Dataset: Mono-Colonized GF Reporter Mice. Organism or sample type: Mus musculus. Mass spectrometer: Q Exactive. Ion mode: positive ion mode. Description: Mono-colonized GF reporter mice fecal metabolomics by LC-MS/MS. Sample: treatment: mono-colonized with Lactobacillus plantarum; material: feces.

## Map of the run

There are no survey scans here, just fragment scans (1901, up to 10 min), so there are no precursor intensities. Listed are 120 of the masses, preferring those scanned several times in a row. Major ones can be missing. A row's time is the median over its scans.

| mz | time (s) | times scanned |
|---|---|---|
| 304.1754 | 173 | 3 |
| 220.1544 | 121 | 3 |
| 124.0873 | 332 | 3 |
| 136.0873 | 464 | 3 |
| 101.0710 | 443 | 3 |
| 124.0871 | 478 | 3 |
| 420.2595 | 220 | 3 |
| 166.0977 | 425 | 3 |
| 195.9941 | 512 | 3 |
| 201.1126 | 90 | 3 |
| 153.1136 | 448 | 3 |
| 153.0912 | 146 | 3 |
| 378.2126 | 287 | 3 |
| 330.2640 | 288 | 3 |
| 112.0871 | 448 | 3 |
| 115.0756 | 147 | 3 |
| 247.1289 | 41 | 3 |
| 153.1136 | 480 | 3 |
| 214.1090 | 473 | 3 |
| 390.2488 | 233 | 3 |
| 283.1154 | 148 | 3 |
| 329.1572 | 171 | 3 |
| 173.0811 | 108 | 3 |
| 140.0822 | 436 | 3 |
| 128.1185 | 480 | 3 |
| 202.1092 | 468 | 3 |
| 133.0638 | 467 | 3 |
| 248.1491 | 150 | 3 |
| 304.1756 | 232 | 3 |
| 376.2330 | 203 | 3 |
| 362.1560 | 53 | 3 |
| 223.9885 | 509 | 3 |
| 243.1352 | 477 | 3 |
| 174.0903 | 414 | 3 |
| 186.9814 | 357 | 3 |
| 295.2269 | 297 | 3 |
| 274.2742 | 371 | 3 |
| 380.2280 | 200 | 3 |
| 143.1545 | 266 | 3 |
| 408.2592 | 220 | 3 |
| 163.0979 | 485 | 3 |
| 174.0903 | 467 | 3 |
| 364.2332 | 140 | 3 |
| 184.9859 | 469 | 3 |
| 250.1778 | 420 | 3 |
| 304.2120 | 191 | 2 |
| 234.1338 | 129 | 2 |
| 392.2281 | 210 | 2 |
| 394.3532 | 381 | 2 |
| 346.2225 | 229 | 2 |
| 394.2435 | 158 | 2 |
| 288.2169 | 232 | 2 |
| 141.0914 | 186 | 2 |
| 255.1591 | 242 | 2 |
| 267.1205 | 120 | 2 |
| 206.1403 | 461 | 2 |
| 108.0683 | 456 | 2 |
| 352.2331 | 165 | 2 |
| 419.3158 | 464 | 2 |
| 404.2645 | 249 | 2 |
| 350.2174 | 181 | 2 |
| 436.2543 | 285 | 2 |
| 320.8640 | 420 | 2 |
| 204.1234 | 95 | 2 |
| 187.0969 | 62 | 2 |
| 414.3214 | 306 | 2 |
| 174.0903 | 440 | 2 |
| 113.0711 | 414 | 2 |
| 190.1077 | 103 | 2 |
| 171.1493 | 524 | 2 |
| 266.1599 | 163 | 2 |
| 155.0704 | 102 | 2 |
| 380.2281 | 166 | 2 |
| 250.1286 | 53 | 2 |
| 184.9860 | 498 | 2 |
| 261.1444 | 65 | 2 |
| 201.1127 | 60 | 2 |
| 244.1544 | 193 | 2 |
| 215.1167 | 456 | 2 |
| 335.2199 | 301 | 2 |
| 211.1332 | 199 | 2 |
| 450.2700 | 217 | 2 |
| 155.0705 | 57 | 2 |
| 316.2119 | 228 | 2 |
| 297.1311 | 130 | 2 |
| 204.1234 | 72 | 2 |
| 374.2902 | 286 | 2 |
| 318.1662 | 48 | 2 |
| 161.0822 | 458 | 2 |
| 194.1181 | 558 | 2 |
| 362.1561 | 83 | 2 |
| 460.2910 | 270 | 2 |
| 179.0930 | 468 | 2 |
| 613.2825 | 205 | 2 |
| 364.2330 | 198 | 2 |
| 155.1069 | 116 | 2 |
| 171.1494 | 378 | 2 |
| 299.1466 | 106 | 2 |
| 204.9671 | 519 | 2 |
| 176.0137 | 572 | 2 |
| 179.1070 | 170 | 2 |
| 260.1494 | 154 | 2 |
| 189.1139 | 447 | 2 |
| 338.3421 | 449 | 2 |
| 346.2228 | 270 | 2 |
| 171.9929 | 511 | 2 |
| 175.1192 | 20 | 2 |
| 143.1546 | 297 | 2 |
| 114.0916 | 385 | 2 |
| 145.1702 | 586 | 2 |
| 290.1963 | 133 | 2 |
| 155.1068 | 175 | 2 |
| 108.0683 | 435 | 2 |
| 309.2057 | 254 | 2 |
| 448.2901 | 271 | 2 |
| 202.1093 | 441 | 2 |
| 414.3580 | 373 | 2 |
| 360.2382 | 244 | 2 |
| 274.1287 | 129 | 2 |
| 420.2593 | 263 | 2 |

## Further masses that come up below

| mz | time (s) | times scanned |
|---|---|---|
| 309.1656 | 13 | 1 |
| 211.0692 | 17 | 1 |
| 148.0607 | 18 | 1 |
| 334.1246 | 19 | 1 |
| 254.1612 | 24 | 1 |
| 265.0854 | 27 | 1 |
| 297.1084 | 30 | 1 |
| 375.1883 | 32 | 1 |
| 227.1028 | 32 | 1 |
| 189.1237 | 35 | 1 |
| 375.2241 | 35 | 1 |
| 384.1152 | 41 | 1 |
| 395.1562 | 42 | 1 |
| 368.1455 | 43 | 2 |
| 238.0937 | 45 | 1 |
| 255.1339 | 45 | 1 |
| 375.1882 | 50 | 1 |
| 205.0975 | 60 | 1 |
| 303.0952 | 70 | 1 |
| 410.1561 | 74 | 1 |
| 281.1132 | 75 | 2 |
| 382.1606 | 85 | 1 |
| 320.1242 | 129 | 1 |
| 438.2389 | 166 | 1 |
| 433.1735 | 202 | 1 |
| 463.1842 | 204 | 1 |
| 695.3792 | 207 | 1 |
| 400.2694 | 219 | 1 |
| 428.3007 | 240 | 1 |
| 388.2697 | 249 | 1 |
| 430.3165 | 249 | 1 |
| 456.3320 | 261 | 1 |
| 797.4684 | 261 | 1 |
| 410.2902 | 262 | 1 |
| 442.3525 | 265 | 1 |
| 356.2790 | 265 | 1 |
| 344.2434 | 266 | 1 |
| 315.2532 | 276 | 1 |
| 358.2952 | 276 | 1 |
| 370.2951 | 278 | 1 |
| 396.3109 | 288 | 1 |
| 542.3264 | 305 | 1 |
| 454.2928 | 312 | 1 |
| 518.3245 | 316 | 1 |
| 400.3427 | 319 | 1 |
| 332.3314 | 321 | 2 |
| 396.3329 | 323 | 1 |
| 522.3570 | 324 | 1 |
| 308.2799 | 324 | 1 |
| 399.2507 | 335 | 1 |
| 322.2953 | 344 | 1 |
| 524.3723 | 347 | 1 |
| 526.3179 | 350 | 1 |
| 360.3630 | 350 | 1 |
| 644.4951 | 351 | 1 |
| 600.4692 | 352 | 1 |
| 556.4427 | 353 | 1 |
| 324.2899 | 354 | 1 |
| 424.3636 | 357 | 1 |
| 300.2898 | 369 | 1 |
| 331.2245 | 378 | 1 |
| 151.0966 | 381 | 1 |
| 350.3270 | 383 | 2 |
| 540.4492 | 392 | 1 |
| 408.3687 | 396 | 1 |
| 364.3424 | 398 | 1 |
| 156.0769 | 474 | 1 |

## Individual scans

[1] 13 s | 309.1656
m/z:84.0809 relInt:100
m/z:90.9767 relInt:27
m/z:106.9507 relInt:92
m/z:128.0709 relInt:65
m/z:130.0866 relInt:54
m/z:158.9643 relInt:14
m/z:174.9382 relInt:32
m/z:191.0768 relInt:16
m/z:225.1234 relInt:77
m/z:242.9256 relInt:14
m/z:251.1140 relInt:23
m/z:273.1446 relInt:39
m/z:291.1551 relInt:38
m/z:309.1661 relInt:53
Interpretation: [M+H]+ of C12H24N2O7; probably fructosyl-lysine, NC(CCCCNCC(=O)C(O)C(O)C(O)CO)C(=O)O or a near isomer. Confidence 0.76.
Annotated peaks: 309.1661 C12H25N2O7+ precursor; 291.1551 C12H23N2O6+ (H2O lost); 273.1446 C12H21N2O5+ (2 H2O lost); 251.1140 C10H19O7+ (C2H6N2 lost); 225.1234 C11H17N2O3+; 130.0866 C6H12NO2+; 128.0709 C6H10NO2+; 84.0809 C5H10N+
Ranked candidates for C12H24N2O7 [M+H]+: fructosyl-lysine, NC(CCCCNCC(=O)C(O)C(O)C(O)CO)C(=O)O: 0.48; NC(CCCCNC1(CO)OC(CO)C(O)C1O)C(=O)O: 0.05; NC(CCCCNCC1(O)OCC(O)C(O)C1O)C(=O)O: 0.04; NCCCCC(NCC1(O)OC(CO)C(O)C1O)C(=O)O: 0.04; NCCCCC(NCC(=O)C(O)C(O)C(O)CO)C(=O)O: 0.03; none of these: 0.36

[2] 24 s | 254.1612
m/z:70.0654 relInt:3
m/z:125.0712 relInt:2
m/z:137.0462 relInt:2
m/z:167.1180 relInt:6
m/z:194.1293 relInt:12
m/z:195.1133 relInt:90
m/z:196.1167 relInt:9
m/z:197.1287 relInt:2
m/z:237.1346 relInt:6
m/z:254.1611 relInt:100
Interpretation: Tentatively Verpacamide A, NC(N)=NCCCC1NC(=O)C2CCCN2C1=O or a related isomer (C11H19N5O2, [M+H]+). Confidence 0.60. Class: Carboxylic acids and derivatives.
Annotated peaks: 254.1611 C11H20N5O2+ precursor; 237.1346 C11H17N4O2+ (NH3 lost); 195.1133 C10H15N2O2+ (CH5N3 lost); 194.1293 C10H16N3O+ (CH4N2O lost); 167.1180 C9H15N2O+ (C2H5N3O lost)

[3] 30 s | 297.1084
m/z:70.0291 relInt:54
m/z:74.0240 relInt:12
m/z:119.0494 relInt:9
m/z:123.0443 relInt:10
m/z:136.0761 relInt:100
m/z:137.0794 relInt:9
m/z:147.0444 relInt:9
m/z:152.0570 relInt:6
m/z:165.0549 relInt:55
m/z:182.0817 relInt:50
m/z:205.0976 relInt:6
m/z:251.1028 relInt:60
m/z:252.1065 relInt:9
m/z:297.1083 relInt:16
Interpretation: [M+H]+ of C13H16N2O6; best candidate, uncertain: NC(CC(=O)NC(Cc1ccc(O)cc1)C(=O)O)C(=O)O. Confidence 0.62.
Annotated peaks: 297.1083 C13H17N2O6+ precursor; 251.1028 C12H15N2O4+ (CH2O2 lost); 205.0976 C11H13N2O2+ (C2H4O4 lost); 182.0817 C9H12NO3+; 165.0549 C9H9O3+; 147.0444 C9H7O2+; 136.0761 C8H10NO+; 123.0443 C7H7O2+; 119.0494 C8H7O+; 74.0240 C2H4NO2+; 70.0291 C3H4NO+
Ranked candidates for C13H16N2O6 [M+H]+: NC(CC(=O)NC(Cc1ccc(O)cc1)C(=O)O)C(=O)O: 0.62; Aspartyltyrosine, NC(CC(=O)O)C(=O)NC(Cc1ccc(O)cc1)C(=O)O: 0.09; none of these: 0.29

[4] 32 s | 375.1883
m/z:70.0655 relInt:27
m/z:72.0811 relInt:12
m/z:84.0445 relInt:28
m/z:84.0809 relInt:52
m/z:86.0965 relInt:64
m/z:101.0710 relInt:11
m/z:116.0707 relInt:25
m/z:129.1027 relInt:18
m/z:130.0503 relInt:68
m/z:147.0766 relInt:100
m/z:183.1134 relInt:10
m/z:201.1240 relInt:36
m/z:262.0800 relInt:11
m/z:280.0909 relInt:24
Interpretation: Tentatively Leu-Asp-Gln, CC(C)CC(N)C(=O)NC(CC(=O)O)C(=O)NC(CCC(N)=O)C(=O)O or a related isomer (C15H26N4O7, [M+H]+). Confidence 0.51.
Annotated peaks: 262.0800 C9H14N2O7+•; 201.1240 C9H17N2O3+; 183.1134 C9H15N2O2+; 147.0766 C5H11N2O3+; 130.0503 C5H8NO3+; 129.1027 C6H13N2O+; 116.0707 C5H10NO2+; 101.0710 C4H9N2O+; 86.0965 C5H12N+; 84.0809 C5H10N+; 84.0445 C4H6NO+; 72.0811 C4H10N+; 70.0655 C4H8N+

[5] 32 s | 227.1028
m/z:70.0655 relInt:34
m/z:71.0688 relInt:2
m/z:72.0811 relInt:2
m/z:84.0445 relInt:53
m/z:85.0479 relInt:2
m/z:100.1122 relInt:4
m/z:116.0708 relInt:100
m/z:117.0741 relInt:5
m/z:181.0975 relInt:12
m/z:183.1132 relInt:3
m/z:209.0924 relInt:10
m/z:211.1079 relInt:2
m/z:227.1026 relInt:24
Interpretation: C10H14N2O4, seen as [M+H]+. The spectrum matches PyroGlu-Pro, O=C1CCC(C(=O)N2CCCC2C(=O)O)N1 (MSI level 2).
Annotated peaks: 227.1026 C10H15N2O4+ precursor; 209.0924 C10H13N2O3+ (H2O lost); 183.1132 C9H15N2O2+ (CO2 lost); 181.0975 C9H13N2O2+ (CH2O2 lost); 116.0708 C5H10NO2+; 84.0445 C4H6NO+ (piece *C1CCC(=O)N1); 72.0811 C4H10N+; 70.0655 C4H8N+ pyrrolinium (proline/pyrrolidine immonium)

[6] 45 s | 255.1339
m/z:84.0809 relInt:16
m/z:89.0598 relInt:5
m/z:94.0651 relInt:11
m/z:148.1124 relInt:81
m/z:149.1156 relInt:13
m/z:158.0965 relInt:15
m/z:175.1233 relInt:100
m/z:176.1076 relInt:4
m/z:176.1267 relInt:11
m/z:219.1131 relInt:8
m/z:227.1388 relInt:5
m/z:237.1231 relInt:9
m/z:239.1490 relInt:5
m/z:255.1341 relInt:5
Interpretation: [M+H]+ of C12H18N2O4; best candidate, uncertain: pyrraline, NC(CCCCn1c(C=O)ccc1CO)C(=O)O. Confidence 0.69.
Annotated peaks: 255.1341 C12H19N2O4+ precursor; 237.1231 C12H17N2O3+ (H2O lost); 227.1388 C11H19N2O3+ (CO lost); 219.1131 C12H15N2O2+ (2 H2O lost); 175.1233 C11H15N2+ (CH4O4 lost); 158.0965 C11H12N+; 148.1124 C10H14N+; 94.0651 C6H8N+; 89.0598 C4H9O2+; 84.0809 C5H10N+
Ranked candidates for C12H18N2O4 [M+H]+: pyrraline, NC(CCCCn1c(C=O)ccc1CO)C(=O)O: 0.69; NC(CCCCc1cc(CO)[nH]c1C=O)C(=O)O: 0.04; none of these: 0.27

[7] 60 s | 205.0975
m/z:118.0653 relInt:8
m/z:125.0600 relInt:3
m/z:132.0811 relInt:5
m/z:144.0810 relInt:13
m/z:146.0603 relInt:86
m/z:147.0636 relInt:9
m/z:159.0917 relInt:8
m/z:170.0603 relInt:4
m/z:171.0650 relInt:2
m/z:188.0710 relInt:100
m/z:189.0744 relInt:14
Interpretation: [M+H]+, C11H12N2O2, NC(Cc1c[nH]c2ccccc12)C(=O)O, Tryptophan [level 2] Alternative with the same formula: O=C(O)CNCc1c[nH]c2ccccc12.
Annotated peaks: 188.0710 C11H10NO2+ (NH3 lost); 170.0603 C11H8NO+ (H2O + NH3 lost); 159.0917 C10H11N2+ (CH2O2 lost); 146.0603 C9H8NO+ (C2H5NO lost); 144.0810 C10H10N+ (CH3NO2 lost); 132.0811 C9H10N+ (C2H3NO2 lost); 118.0653 C8H8N+ (C3H5NO2 lost)

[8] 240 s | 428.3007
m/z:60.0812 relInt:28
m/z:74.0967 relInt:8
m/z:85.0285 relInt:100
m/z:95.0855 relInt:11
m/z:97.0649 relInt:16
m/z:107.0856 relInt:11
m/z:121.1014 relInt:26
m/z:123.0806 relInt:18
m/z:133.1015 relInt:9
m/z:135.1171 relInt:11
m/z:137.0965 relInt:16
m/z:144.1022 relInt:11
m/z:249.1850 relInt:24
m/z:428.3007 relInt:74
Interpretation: acylcarnitine; CAR 16:2;O2; C23H41NO6; [M+H]+. The places of the oxygens and of any double bond are not determined.
Annotated peaks: 428.3007 C23H42NO6+ precursor; 249.1850 C16H25O2+; 144.1022 C7H14NO2+; 137.0965 C9H13O+; 135.1171 C10H15+; 133.1015 C10H13+; 107.0856 C8H11+; 97.0649 C6H9O+; 95.0855 C7H11+; 85.0285 C4H5O2+; 74.0967 C4H12N+; 60.0812 C3H10N+

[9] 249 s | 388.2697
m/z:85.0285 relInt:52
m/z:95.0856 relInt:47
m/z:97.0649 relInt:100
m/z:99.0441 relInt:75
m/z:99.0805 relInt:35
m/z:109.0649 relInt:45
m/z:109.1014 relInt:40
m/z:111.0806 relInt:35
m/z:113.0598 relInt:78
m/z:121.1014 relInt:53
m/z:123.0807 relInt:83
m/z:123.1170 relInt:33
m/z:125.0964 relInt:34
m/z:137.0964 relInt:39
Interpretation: Lipid: CAR 13:1;O2 (C20H37NO6, [M+H]+).
Annotated peaks: 137.0964 C9H13O+; 125.0964 C8H13O+; 123.1170 C9H15+; 113.0598 C6H9O2+; 111.0806 C7H11O+; 109.1014 C8H13+; 109.0649 C7H9O+; 99.0805 C6H11O+; 99.0441 C5H7O2+; 97.0649 C6H9O+; 95.0856 C7H11+; 85.0285 C4H5O2+

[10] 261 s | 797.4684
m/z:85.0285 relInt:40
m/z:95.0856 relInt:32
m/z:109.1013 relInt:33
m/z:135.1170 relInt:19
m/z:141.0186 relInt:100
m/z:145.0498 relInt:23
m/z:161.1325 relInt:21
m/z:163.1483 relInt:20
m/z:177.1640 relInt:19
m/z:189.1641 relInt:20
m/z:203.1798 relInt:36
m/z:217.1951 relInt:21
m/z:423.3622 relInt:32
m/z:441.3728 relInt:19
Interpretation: Tentatively Soyasaponin III, CC1(C)CC(O)C2(C)CCC3(C)C(=CCC4C5(C)CCC(OC6OC(C(=O)O)C(O)C(O)C6OC6OC(CO)C(O)C(O)C6O)C(C)(CO)C5CCC43C)C2C1 or a related isomer (C42H68O14, [M+H]+). Confidence 0.52.
Annotated peaks: 441.3728 C30H49O2+; 423.3622 C30H47O+; 217.1951 C16H25+; 203.1798 C15H23+; 189.1641 C14H21+; 177.1640 C13H21+; 163.1483 C12H19+; 161.1325 C12H17+; 145.0498 C6H9O4+; 141.0186 C6H5O4+; 135.1170 C10H15+; 109.1013 C8H13+; 95.0856 C7H11+; 85.0285 C4H5O2+
Ranked candidates for C42H68O14 [M+H]+: Soyasaponin III, CC1(C)CC(O)C2(C)CCC3(C)C(=CCC4C5(C)CCC(OC6OC(C(=O)O)C(O)C(O)C6OC6OC(CO)C(O)C(O)C6O)C(C)(CO)C5CCC43C)C2C1: 0.29; none of these: 0.71

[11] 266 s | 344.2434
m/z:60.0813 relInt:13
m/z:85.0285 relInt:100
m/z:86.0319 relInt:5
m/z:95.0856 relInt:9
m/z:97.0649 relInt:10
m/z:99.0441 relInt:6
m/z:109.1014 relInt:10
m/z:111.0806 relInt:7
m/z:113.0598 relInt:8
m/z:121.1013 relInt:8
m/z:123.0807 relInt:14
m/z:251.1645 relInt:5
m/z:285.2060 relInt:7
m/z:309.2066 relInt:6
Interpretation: Lipid: CAR 11:1;O (C18H33NO5, [M+H]+).
Annotated peaks: 309.2066 C18H29O4+ (H2O + NH3 lost); 285.2060 C16H29O4+ (C2H5NO lost); 251.1645 C15H23O3+; 113.0598 C6H9O2+; 111.0806 C7H11O+; 109.1014 C8H13+; 99.0441 C5H7O2+; 97.0649 C6H9O+; 95.0856 C7H11+; 85.0285 C4H5O2+; 60.0813 C3H10N+

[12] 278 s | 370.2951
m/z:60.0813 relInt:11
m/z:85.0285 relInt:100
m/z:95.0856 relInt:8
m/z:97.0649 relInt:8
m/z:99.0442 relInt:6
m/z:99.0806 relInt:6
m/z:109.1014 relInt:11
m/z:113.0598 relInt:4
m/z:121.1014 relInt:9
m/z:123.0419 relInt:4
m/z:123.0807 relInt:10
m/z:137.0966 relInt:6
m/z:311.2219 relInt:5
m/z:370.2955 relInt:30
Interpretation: Lipid: CAR 14:1 (C21H39NO4, [M+H]+). Double-bond position and branching are not determined.
Annotated peaks: 370.2955 C21H40NO4+ precursor; 311.2219 C18H31O4+ (C3H9N lost); 137.0966 C9H13O+; 113.0598 C6H9O2+; 109.1014 C8H13+; 99.0806 C6H11O+; 99.0442 C5H7O2+; 97.0649 C6H9O+; 95.0856 C7H11+; 85.0285 C4H5O2+; 60.0813 C3H10N+

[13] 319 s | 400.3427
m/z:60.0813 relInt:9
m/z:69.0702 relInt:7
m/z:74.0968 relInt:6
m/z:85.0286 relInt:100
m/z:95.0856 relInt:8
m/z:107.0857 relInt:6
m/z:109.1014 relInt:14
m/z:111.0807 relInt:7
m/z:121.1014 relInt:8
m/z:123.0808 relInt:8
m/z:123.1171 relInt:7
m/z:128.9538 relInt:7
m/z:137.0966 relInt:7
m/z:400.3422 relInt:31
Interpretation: [M+H]+ of CAR 16:0, C23H45NO4 (rule-based lipid annotation).
Annotated peaks: 400.3422 C23H46NO4+ precursor; 137.0966 C9H13O+; 123.1171 C9H15+; 111.0807 C7H11O+; 109.1014 C8H13+; 107.0857 C8H11+; 95.0856 C7H11+; 85.0286 C4H5O2+; 74.0968 C4H12N+; 69.0702 C5H9+; 60.0813 C3H10N+

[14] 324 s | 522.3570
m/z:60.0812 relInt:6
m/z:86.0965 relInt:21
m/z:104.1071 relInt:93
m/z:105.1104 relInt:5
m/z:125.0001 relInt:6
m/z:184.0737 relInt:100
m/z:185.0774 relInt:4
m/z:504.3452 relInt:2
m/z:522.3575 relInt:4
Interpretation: Fragments are those of a lysophosphatidylcholine. Mass fits LPC 18:1, C26H52NO7P, as [M+H]+.
Annotated peaks: 522.3575 C26H53NO7P+ precursor; 184.0737 C5H15NO4P+; 125.0001 C2H6O4P+; 104.1071 C5H14NO+; 86.0965 C5H12N+; 60.0812 C3H10N+

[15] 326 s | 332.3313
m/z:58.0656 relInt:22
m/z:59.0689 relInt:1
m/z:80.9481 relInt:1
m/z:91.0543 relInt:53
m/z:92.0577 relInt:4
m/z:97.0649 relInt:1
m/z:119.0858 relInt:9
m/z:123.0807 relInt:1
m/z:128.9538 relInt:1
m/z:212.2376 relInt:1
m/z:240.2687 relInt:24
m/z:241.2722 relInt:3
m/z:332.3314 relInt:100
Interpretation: [M]+ of C23H42N: Benzyl-dimethyl-tetradecylammonium, CCCCCCCCCCCCCC[N+](C)(C)Cc1ccccc1, or an isomer much like it. Confidence 0.95.
Annotated peaks: 332.3314 C23H42N+ precursor; 240.2687 C16H34N+ (C7H8 lost); 119.0858 C9H11+; 91.0543 C7H7+; 58.0656 C3H8N+

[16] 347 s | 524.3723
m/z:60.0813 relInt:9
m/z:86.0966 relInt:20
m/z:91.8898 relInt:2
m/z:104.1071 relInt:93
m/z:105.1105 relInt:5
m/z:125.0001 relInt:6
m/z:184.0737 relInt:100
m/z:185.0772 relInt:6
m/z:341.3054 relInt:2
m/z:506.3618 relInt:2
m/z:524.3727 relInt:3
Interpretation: [M+H]+ of LPC 18:0, C26H54NO7P (rule-based lipid annotation). Branching and the place of the chain on the backbone are not determined.
Annotated peaks: 524.3727 C26H55NO7P+ precursor; 184.0737 C5H15NO4P+; 125.0001 C2H6O4P+; 104.1071 C5H14NO+; 86.0966 C5H12N+; 60.0813 C3H10N+

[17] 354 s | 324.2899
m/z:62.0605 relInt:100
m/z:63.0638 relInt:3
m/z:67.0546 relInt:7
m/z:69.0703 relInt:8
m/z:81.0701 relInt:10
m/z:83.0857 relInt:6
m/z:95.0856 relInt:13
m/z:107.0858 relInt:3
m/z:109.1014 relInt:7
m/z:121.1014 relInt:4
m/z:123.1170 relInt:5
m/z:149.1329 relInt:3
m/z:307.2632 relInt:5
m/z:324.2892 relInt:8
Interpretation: Lipid NAE 18:2 (C20H37NO2, [M+H]+); chains and positions are not fixed. Confidence 0.97.
Annotated peaks: 324.2892 C20H38NO2+ precursor; 307.2632 C20H35O2+ (NH3 lost); 123.1170 C9H15+; 109.1014 C8H13+; 95.0856 C7H11+; 83.0857 C6H11+; 81.0701 C6H9+; 69.0703 C5H9+; 67.0546 C5H7+; 62.0605 C2H8NO+

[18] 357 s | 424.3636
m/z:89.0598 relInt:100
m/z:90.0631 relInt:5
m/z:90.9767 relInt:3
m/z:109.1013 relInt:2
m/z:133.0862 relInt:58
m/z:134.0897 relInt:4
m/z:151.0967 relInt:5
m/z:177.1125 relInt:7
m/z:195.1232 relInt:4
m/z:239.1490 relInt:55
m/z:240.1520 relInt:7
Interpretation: [M+NH4]+ of C22H46O6; probably Laureth-5, CCCCCCCCCCCCOCCOCCOCCOCCOCCO or a near isomer. Confidence 0.78. Class: Organooxygen compounds.
Annotated peaks: 239.1490 C10H23O6+; 151.0967 C6H15O4+
Ranked candidates for C22H46O6 [M+NH4]+: Laureth-5, CCCCCCCCCCCCOCCOCCOCCOCCOCCO: 0.49; CCCCCCCCCCC(C)OCCOCCOCCOCCOCCO: 0.17; CCCCCCCCCC(CC)OCCOCCOCCOCCOCCO: 0.09; CCCCCCCC(CCCC)OCCOCCOCCOCCOCCO: 0.04; none of these: 0.21

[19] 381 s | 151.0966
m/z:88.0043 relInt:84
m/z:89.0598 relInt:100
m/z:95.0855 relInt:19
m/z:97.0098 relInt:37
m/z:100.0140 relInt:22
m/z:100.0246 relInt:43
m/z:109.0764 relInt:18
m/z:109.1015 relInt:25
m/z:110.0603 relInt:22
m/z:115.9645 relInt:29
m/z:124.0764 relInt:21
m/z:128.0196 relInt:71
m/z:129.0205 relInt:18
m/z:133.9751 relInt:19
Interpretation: Likely Triethylene glycol, OCCOCCOCCO (C6H14O4, [M+H]+). Much of the strong signal is not assigned to this ion.

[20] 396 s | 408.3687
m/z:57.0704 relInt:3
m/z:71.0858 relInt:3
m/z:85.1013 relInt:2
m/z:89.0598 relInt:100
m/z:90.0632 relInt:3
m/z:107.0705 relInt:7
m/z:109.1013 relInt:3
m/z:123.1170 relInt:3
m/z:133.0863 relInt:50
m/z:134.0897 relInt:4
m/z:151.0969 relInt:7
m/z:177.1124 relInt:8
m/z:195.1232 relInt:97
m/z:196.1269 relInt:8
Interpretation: Tentatively 2-[2-[2-(2-tetradecoxyethoxy)ethoxy]ethoxy]ethanol, CCCCCCCCCCCCCCOCCOCCOCCOCCO or a related isomer (C22H46O5, [M+NH4]+). Confidence 0.63.
Annotated peaks: 195.1232 C8H19O5+; 151.0969 C6H15O4+; 107.0705 C4H11O3+

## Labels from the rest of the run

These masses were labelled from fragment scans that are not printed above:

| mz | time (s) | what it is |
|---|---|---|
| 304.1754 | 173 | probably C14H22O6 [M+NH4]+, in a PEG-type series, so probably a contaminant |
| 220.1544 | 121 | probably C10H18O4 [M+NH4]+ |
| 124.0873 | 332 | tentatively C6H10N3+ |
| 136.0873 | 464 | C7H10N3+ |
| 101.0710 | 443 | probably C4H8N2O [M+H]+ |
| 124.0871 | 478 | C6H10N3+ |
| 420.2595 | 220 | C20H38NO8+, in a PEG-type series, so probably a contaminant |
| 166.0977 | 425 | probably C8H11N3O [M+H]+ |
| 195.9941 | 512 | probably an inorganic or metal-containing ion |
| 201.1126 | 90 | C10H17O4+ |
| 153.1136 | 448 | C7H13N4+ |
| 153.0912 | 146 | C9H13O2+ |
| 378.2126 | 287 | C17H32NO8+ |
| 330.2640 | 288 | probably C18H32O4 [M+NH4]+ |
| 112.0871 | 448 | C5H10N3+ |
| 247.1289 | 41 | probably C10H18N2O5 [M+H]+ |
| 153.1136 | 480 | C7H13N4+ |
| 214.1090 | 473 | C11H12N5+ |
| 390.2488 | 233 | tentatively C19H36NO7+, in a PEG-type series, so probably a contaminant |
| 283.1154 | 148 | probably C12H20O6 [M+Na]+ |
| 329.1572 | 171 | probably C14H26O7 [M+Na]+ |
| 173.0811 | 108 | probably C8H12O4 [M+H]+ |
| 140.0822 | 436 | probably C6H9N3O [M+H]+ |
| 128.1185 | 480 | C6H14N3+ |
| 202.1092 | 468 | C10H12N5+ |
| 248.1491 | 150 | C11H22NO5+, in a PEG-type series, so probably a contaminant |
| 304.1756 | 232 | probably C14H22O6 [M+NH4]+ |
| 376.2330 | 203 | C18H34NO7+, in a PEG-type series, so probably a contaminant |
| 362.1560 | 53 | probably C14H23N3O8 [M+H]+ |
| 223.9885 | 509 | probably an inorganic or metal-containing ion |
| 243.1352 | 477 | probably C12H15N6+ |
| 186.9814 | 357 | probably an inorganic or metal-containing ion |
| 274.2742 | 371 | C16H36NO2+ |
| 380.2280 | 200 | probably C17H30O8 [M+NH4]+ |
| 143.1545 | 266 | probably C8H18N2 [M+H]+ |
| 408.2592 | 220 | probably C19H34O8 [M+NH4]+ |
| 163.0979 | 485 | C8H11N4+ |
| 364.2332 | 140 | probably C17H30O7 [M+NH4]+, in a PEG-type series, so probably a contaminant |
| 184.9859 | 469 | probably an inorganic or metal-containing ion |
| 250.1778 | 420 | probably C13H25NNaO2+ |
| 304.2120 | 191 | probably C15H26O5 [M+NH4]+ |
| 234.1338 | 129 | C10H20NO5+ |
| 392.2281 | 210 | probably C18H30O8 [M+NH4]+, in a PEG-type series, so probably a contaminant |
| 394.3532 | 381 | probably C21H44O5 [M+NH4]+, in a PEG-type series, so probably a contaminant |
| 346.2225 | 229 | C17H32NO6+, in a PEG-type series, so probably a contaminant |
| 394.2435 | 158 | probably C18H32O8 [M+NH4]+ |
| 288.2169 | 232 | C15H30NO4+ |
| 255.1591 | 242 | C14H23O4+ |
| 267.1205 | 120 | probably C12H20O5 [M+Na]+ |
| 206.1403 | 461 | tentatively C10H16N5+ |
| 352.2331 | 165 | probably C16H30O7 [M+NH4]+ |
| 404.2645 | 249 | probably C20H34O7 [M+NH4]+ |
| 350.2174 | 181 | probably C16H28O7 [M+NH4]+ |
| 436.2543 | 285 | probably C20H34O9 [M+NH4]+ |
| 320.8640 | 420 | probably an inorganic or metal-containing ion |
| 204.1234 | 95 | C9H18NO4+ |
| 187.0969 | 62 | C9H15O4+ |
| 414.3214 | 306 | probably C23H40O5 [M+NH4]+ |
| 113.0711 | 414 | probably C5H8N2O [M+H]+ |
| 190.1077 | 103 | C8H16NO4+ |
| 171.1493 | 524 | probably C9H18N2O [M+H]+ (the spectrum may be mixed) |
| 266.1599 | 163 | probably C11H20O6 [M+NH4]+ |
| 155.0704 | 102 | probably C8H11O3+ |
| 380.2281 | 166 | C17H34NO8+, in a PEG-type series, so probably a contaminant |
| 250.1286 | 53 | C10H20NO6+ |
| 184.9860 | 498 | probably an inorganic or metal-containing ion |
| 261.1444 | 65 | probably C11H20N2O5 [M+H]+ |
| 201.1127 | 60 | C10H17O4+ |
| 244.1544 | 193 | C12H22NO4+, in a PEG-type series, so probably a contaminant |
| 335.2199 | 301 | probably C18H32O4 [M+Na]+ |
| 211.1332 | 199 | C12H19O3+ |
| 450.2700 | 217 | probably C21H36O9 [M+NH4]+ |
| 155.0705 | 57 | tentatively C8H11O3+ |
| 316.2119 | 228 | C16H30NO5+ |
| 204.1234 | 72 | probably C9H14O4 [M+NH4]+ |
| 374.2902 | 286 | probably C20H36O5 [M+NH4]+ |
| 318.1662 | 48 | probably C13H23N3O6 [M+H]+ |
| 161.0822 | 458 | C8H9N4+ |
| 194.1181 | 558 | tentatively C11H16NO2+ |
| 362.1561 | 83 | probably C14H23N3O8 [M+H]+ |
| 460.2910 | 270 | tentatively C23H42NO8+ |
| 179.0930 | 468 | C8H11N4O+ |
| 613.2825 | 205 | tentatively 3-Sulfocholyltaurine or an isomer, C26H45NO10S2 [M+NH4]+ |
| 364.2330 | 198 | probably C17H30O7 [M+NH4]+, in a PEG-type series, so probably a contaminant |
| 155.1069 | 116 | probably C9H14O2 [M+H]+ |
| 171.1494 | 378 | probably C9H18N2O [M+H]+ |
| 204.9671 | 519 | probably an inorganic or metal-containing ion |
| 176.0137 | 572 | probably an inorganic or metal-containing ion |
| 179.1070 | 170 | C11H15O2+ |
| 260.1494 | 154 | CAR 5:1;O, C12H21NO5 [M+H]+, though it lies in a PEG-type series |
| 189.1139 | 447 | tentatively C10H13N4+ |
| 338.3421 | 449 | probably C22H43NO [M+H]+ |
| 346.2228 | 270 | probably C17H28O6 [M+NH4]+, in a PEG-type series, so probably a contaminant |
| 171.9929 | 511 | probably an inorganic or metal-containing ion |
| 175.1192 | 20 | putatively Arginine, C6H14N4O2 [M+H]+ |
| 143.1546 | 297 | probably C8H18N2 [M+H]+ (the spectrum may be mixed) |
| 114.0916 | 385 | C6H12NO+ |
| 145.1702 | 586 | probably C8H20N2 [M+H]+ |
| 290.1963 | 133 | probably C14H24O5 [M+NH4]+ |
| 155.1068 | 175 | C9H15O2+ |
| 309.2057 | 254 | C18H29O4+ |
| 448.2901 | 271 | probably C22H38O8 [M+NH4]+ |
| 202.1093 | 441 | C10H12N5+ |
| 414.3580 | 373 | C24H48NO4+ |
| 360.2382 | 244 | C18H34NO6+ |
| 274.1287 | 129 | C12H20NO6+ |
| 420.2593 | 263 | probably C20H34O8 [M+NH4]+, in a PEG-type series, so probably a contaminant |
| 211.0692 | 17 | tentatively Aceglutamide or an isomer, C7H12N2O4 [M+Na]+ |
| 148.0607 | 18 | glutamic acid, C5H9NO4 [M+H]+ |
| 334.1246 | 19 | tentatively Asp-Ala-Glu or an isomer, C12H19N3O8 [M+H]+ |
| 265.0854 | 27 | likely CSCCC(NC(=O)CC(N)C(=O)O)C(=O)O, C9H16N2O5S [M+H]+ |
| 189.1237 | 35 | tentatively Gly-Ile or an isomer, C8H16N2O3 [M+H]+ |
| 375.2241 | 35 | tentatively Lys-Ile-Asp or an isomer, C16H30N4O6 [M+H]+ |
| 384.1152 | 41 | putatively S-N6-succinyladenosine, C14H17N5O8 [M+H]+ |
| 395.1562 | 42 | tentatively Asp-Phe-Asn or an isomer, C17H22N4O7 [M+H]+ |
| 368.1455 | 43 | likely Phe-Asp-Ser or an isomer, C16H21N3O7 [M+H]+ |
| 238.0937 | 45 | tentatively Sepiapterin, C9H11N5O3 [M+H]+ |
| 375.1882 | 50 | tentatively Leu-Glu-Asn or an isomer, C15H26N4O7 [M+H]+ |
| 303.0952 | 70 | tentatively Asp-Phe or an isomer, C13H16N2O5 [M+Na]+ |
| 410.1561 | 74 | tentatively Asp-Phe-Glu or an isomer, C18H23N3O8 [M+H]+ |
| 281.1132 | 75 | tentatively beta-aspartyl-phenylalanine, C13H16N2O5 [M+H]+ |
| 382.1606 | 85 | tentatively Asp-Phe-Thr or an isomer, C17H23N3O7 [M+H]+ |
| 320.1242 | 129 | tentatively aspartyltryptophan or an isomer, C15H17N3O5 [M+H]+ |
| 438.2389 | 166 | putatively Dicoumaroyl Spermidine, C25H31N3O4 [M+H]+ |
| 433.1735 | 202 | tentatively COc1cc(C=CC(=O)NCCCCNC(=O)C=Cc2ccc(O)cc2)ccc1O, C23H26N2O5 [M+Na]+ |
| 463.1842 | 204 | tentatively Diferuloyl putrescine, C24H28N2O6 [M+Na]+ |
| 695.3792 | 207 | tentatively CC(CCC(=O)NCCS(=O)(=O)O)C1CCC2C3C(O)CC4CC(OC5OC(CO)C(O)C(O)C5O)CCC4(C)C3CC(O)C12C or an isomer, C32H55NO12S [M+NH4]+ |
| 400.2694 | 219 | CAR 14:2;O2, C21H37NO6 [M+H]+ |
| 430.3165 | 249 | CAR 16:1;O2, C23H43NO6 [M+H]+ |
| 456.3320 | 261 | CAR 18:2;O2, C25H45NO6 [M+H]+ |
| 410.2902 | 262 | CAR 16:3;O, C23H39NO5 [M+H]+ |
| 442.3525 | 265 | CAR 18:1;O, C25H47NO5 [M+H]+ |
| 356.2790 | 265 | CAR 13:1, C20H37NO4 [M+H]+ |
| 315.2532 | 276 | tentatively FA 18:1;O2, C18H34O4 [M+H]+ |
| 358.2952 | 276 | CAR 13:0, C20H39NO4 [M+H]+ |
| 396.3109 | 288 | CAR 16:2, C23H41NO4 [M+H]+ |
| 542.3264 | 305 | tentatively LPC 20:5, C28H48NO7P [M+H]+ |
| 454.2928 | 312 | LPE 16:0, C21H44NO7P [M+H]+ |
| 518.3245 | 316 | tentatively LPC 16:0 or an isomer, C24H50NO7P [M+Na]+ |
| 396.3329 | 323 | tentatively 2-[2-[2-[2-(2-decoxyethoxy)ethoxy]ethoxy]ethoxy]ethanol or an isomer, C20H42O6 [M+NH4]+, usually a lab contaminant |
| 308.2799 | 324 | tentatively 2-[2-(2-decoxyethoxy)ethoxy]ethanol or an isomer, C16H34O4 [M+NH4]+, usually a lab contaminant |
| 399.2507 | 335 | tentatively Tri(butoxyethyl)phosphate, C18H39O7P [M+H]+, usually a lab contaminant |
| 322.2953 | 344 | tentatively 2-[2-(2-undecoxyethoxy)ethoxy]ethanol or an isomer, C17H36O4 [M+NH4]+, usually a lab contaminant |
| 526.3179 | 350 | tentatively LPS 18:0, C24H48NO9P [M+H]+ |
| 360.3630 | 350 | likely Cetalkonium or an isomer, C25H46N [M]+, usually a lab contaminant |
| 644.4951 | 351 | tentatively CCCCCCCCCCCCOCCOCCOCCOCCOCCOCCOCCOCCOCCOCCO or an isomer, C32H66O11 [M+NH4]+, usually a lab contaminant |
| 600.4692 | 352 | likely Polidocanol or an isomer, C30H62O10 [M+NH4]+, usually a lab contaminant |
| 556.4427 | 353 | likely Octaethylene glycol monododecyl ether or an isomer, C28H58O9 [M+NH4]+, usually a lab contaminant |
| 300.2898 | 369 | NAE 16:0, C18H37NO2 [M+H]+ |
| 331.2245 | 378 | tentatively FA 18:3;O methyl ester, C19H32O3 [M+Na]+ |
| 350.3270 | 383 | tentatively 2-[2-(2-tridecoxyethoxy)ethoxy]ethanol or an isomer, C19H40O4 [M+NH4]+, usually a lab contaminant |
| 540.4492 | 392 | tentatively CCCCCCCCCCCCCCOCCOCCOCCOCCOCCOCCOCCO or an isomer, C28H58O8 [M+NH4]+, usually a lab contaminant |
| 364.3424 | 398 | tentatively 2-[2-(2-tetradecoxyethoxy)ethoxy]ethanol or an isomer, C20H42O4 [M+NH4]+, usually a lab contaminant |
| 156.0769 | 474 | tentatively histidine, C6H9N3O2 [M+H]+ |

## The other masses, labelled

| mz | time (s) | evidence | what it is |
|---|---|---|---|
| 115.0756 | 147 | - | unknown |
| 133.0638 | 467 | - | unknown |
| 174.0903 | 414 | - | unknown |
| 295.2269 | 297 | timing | probably [M+H-H2O]+ of the molecule that gives 335.2199 (C18H32O4) |
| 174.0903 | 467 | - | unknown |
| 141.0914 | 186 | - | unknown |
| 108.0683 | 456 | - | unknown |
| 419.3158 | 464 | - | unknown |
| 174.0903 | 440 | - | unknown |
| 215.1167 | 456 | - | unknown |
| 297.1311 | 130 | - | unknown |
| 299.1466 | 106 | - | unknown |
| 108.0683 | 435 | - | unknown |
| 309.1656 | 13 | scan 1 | likely fructosyl-lysine or an isomer, C12H24N2O7 [M+H]+ |
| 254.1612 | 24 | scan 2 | tentatively Verpacamide A or an isomer, C11H19N5O2 [M+H]+ |
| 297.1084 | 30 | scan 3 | tentatively NC(CC(=O)NC(Cc1ccc(O)cc1)C(=O)O)C(=O)O, C13H16N2O6 [M+H]+ |
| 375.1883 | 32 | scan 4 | tentatively Leu-Asp-Gln or an isomer, C15H26N4O7 [M+H]+ |
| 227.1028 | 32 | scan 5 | putatively PyroGlu-Pro, C10H14N2O4 [M+H]+ |
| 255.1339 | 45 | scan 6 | tentatively pyrraline, C12H18N2O4 [M+H]+ |
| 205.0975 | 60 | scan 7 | putatively Tryptophan or an isomer, C11H12N2O2 [M+H]+ |
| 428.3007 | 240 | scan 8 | CAR 16:2;O2, C23H41NO6 [M+H]+ |
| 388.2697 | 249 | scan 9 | CAR 13:1;O2, C20H37NO6 [M+H]+ |
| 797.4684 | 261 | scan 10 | tentatively Soyasaponin III or an isomer, C42H68O14 [M+H]+ |
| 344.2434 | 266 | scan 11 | CAR 11:1;O, C18H33NO5 [M+H]+ |
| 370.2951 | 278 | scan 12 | CAR 14:1, C21H39NO4 [M+H]+ |
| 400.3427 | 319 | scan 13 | CAR 16:0, C23H45NO4 [M+H]+ |
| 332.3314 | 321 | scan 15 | Benzyl-dimethyl-tetradecylammonium or an isomer, C23H42N [M]+, usually a lab contaminant |
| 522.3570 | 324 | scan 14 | LPC 18:1, C26H52NO7P [M+H]+ |
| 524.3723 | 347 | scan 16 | LPC 18:0, C26H54NO7P [M+H]+ |
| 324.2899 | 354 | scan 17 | NAE 18:2, C20H37NO2 [M+H]+ |
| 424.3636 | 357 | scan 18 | likely Laureth-5 or an isomer, C22H46O6 [M+NH4]+, usually a lab contaminant |
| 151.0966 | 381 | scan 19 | likely Triethylene glycol, C6H14O4 [M+H]+ (the spectrum may be mixed), usually a lab contaminant |
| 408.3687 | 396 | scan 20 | tentatively 2-[2-[2-(2-tetradecoxyethoxy)ethoxy]ethoxy]ethanol or an isomer, C22H46O5 [M+NH4]+, usually a lab contaminant |

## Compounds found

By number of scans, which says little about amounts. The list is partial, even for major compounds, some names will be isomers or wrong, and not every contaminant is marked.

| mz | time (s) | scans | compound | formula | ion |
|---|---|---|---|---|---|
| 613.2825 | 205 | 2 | tentatively 3-Sulfocholyltaurine or an isomer | C26H45NO10S2 | [M+NH4]+ |
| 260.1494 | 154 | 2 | CAR 5:1;O | C12H21NO5 | [M+H]+ |
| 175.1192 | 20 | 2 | putatively Arginine | C6H14N4O2 | [M+H]+ |
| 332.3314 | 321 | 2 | Benzyl-dimethyl-tetradecylammonium or an isomer, usually a lab contaminant | C23H42N | [M]+ |
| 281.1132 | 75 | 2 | tentatively beta-aspartyl-phenylalanine | C13H16N2O5 | [M+H]+ |
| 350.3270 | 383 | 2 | tentatively 2-[2-(2-tridecoxyethoxy)ethoxy]ethanol or an isomer, usually a lab contaminant | C19H40O4 | [M+NH4]+ |
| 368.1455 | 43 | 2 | likely Phe-Asp-Ser or an isomer | C16H21N3O7 | [M+H]+ |
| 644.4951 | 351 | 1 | tentatively CCCCCCCCCCCCOCCOCCOCCOCCOCCOCCOCCOCCOCCOCCO or an isomer, usually a lab contaminant | C32H66O11 | [M+NH4]+ |
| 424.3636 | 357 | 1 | likely Laureth-5 or an isomer, usually a lab contaminant | C22H46O6 | [M+NH4]+ |
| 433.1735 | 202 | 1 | tentatively COc1cc(C=CC(=O)NCCCCNC(=O)C=Cc2ccc(O)cc2)ccc1O | C23H26N2O5 | [M+Na]+ |
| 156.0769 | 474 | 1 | tentatively histidine | C6H9N3O2 | [M+H]+ |
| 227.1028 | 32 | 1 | putatively PyroGlu-Pro | C10H14N2O4 | [M+H]+ |
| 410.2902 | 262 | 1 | CAR 16:3;O | C23H39NO5 | [M+H]+ |
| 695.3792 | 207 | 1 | tentatively CC(CCC(=O)NCCS(=O)(=O)O)C1CCC2C3C(O)CC4CC(OC5OC(CO)C(O)C(O)C5O)CCC4(C)C3CC(O)C12C or an isomer | C32H55NO12S | [M+NH4]+ |
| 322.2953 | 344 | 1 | tentatively 2-[2-(2-undecoxyethoxy)ethoxy]ethanol or an isomer, usually a lab contaminant | C17H36O4 | [M+NH4]+ |
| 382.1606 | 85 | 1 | tentatively Asp-Phe-Thr or an isomer | C17H23N3O7 | [M+H]+ |
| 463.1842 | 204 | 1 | tentatively Diferuloyl putrescine | C24H28N2O6 | [M+Na]+ |
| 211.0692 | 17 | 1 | tentatively Aceglutamide or an isomer | C7H12N2O4 | [M+Na]+ |
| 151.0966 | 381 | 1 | likely Triethylene glycol (the spectrum may be mixed), usually a lab contaminant | C6H14O4 | [M+H]+ |
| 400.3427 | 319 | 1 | CAR 16:0 | C23H45NO4 | [M+H]+ |
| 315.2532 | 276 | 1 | tentatively FA 18:1;O2 | C18H34O4 | [M+H]+ |
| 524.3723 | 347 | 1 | LPC 18:0 | C26H54NO7P | [M+H]+ |
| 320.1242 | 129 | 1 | tentatively aspartyltryptophan or an isomer | C15H17N3O5 | [M+H]+ |
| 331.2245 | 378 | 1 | tentatively FA 18:3;O methyl ester | C19H32O3 | [M+Na]+ |
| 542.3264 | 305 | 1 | tentatively LPC 20:5 | C28H48NO7P | [M+H]+ |
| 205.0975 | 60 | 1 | putatively Tryptophan or an isomer | C11H12N2O2 | [M+H]+ |
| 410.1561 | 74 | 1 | tentatively Asp-Phe-Glu or an isomer | C18H23N3O8 | [M+H]+ |
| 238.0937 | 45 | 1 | tentatively Sepiapterin | C9H11N5O3 | [M+H]+ |
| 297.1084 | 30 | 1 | tentatively NC(CC(=O)NC(Cc1ccc(O)cc1)C(=O)O)C(=O)O | C13H16N2O6 | [M+H]+ |
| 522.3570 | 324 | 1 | LPC 18:1 | C26H52NO7P | [M+H]+ |
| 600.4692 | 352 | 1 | likely Polidocanol or an isomer, usually a lab contaminant | C30H62O10 | [M+NH4]+ |
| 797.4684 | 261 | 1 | tentatively Soyasaponin III or an isomer | C42H68O14 | [M+H]+ |
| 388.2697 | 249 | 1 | CAR 13:1;O2 | C20H37NO6 | [M+H]+ |
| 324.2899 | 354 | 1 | NAE 18:2 | C20H37NO2 | [M+H]+ |
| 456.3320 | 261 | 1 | CAR 18:2;O2 | C25H45NO6 | [M+H]+ |
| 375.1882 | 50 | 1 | tentatively Leu-Glu-Asn or an isomer | C15H26N4O7 | [M+H]+ |
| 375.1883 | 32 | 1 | tentatively Leu-Asp-Gln or an isomer | C15H26N4O7 | [M+H]+ |
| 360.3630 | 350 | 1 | likely Cetalkonium or an isomer, usually a lab contaminant | C25H46N | [M]+ |
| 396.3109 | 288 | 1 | CAR 16:2 | C23H41NO4 | [M+H]+ |
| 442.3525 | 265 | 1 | CAR 18:1;O | C25H47NO5 | [M+H]+ |
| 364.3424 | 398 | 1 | tentatively 2-[2-(2-tetradecoxyethoxy)ethoxy]ethanol or an isomer, usually a lab contaminant | C20H42O4 | [M+NH4]+ |
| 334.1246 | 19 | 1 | tentatively Asp-Ala-Glu or an isomer | C12H19N3O8 | [M+H]+ |
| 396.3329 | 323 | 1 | tentatively 2-[2-[2-[2-(2-decoxyethoxy)ethoxy]ethoxy]ethoxy]ethanol or an isomer, usually a lab contaminant | C20H42O6 | [M+NH4]+ |
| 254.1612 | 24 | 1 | tentatively Verpacamide A or an isomer | C11H19N5O2 | [M+H]+ |
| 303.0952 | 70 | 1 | tentatively Asp-Phe or an isomer | C13H16N2O5 | [M+Na]+ |
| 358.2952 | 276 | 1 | CAR 13:0 | C20H39NO4 | [M+H]+ |
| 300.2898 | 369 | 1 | NAE 16:0 | C18H37NO2 | [M+H]+ |
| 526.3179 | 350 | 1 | tentatively LPS 18:0 | C24H48NO9P | [M+H]+ |
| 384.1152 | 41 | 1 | putatively S-N6-succinyladenosine | C14H17N5O8 | [M+H]+ |
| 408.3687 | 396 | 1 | tentatively 2-[2-[2-(2-tetradecoxyethoxy)ethoxy]ethoxy]ethanol or an isomer, usually a lab contaminant | C22H46O5 | [M+NH4]+ |
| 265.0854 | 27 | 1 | likely CSCCC(NC(=O)CC(N)C(=O)O)C(=O)O | C9H16N2O5S | [M+H]+ |
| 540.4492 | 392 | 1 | tentatively CCCCCCCCCCCCCCOCCOCCOCCOCCOCCOCCOCCO or an isomer, usually a lab contaminant | C28H58O8 | [M+NH4]+ |
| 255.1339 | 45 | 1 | tentatively pyrraline | C12H18N2O4 | [M+H]+ |
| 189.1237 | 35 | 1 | tentatively Gly-Ile or an isomer | C8H16N2O3 | [M+H]+ |
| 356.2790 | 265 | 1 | CAR 13:1 | C20H37NO4 | [M+H]+ |
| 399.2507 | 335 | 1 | tentatively Tri(butoxyethyl)phosphate, usually a lab contaminant | C18H39O7P | [M+H]+ |
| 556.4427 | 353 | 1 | likely Octaethylene glycol monododecyl ether or an isomer, usually a lab contaminant | C28H58O9 | [M+NH4]+ |
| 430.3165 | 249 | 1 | CAR 16:1;O2 | C23H43NO6 | [M+H]+ |
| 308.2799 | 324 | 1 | tentatively 2-[2-(2-decoxyethoxy)ethoxy]ethanol or an isomer, usually a lab contaminant | C16H34O4 | [M+NH4]+ |
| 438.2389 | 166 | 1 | putatively Dicoumaroyl Spermidine | C25H31N3O4 | [M+H]+ |
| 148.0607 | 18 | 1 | glutamic acid | C5H9NO4 | [M+H]+ |
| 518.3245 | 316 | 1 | tentatively LPC 16:0 or an isomer | C24H50NO7P | [M+Na]+ |
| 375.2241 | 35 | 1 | tentatively Lys-Ile-Asp or an isomer | C16H30N4O6 | [M+H]+ |
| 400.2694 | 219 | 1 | CAR 14:2;O2 | C21H37NO6 | [M+H]+ |
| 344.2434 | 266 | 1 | CAR 11:1;O | C18H33NO5 | [M+H]+ |
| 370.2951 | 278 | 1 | CAR 14:1 | C21H39NO4 | [M+H]+ |
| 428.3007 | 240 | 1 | CAR 16:2;O2 | C23H41NO6 | [M+H]+ |
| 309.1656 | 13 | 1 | likely fructosyl-lysine or an isomer | C12H24N2O7 | [M+H]+ |
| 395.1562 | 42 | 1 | tentatively Asp-Phe-Asn or an isomer | C17H22N4O7 | [M+H]+ |
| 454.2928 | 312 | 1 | LPE 16:0 | C21H44NO7P | [M+H]+ |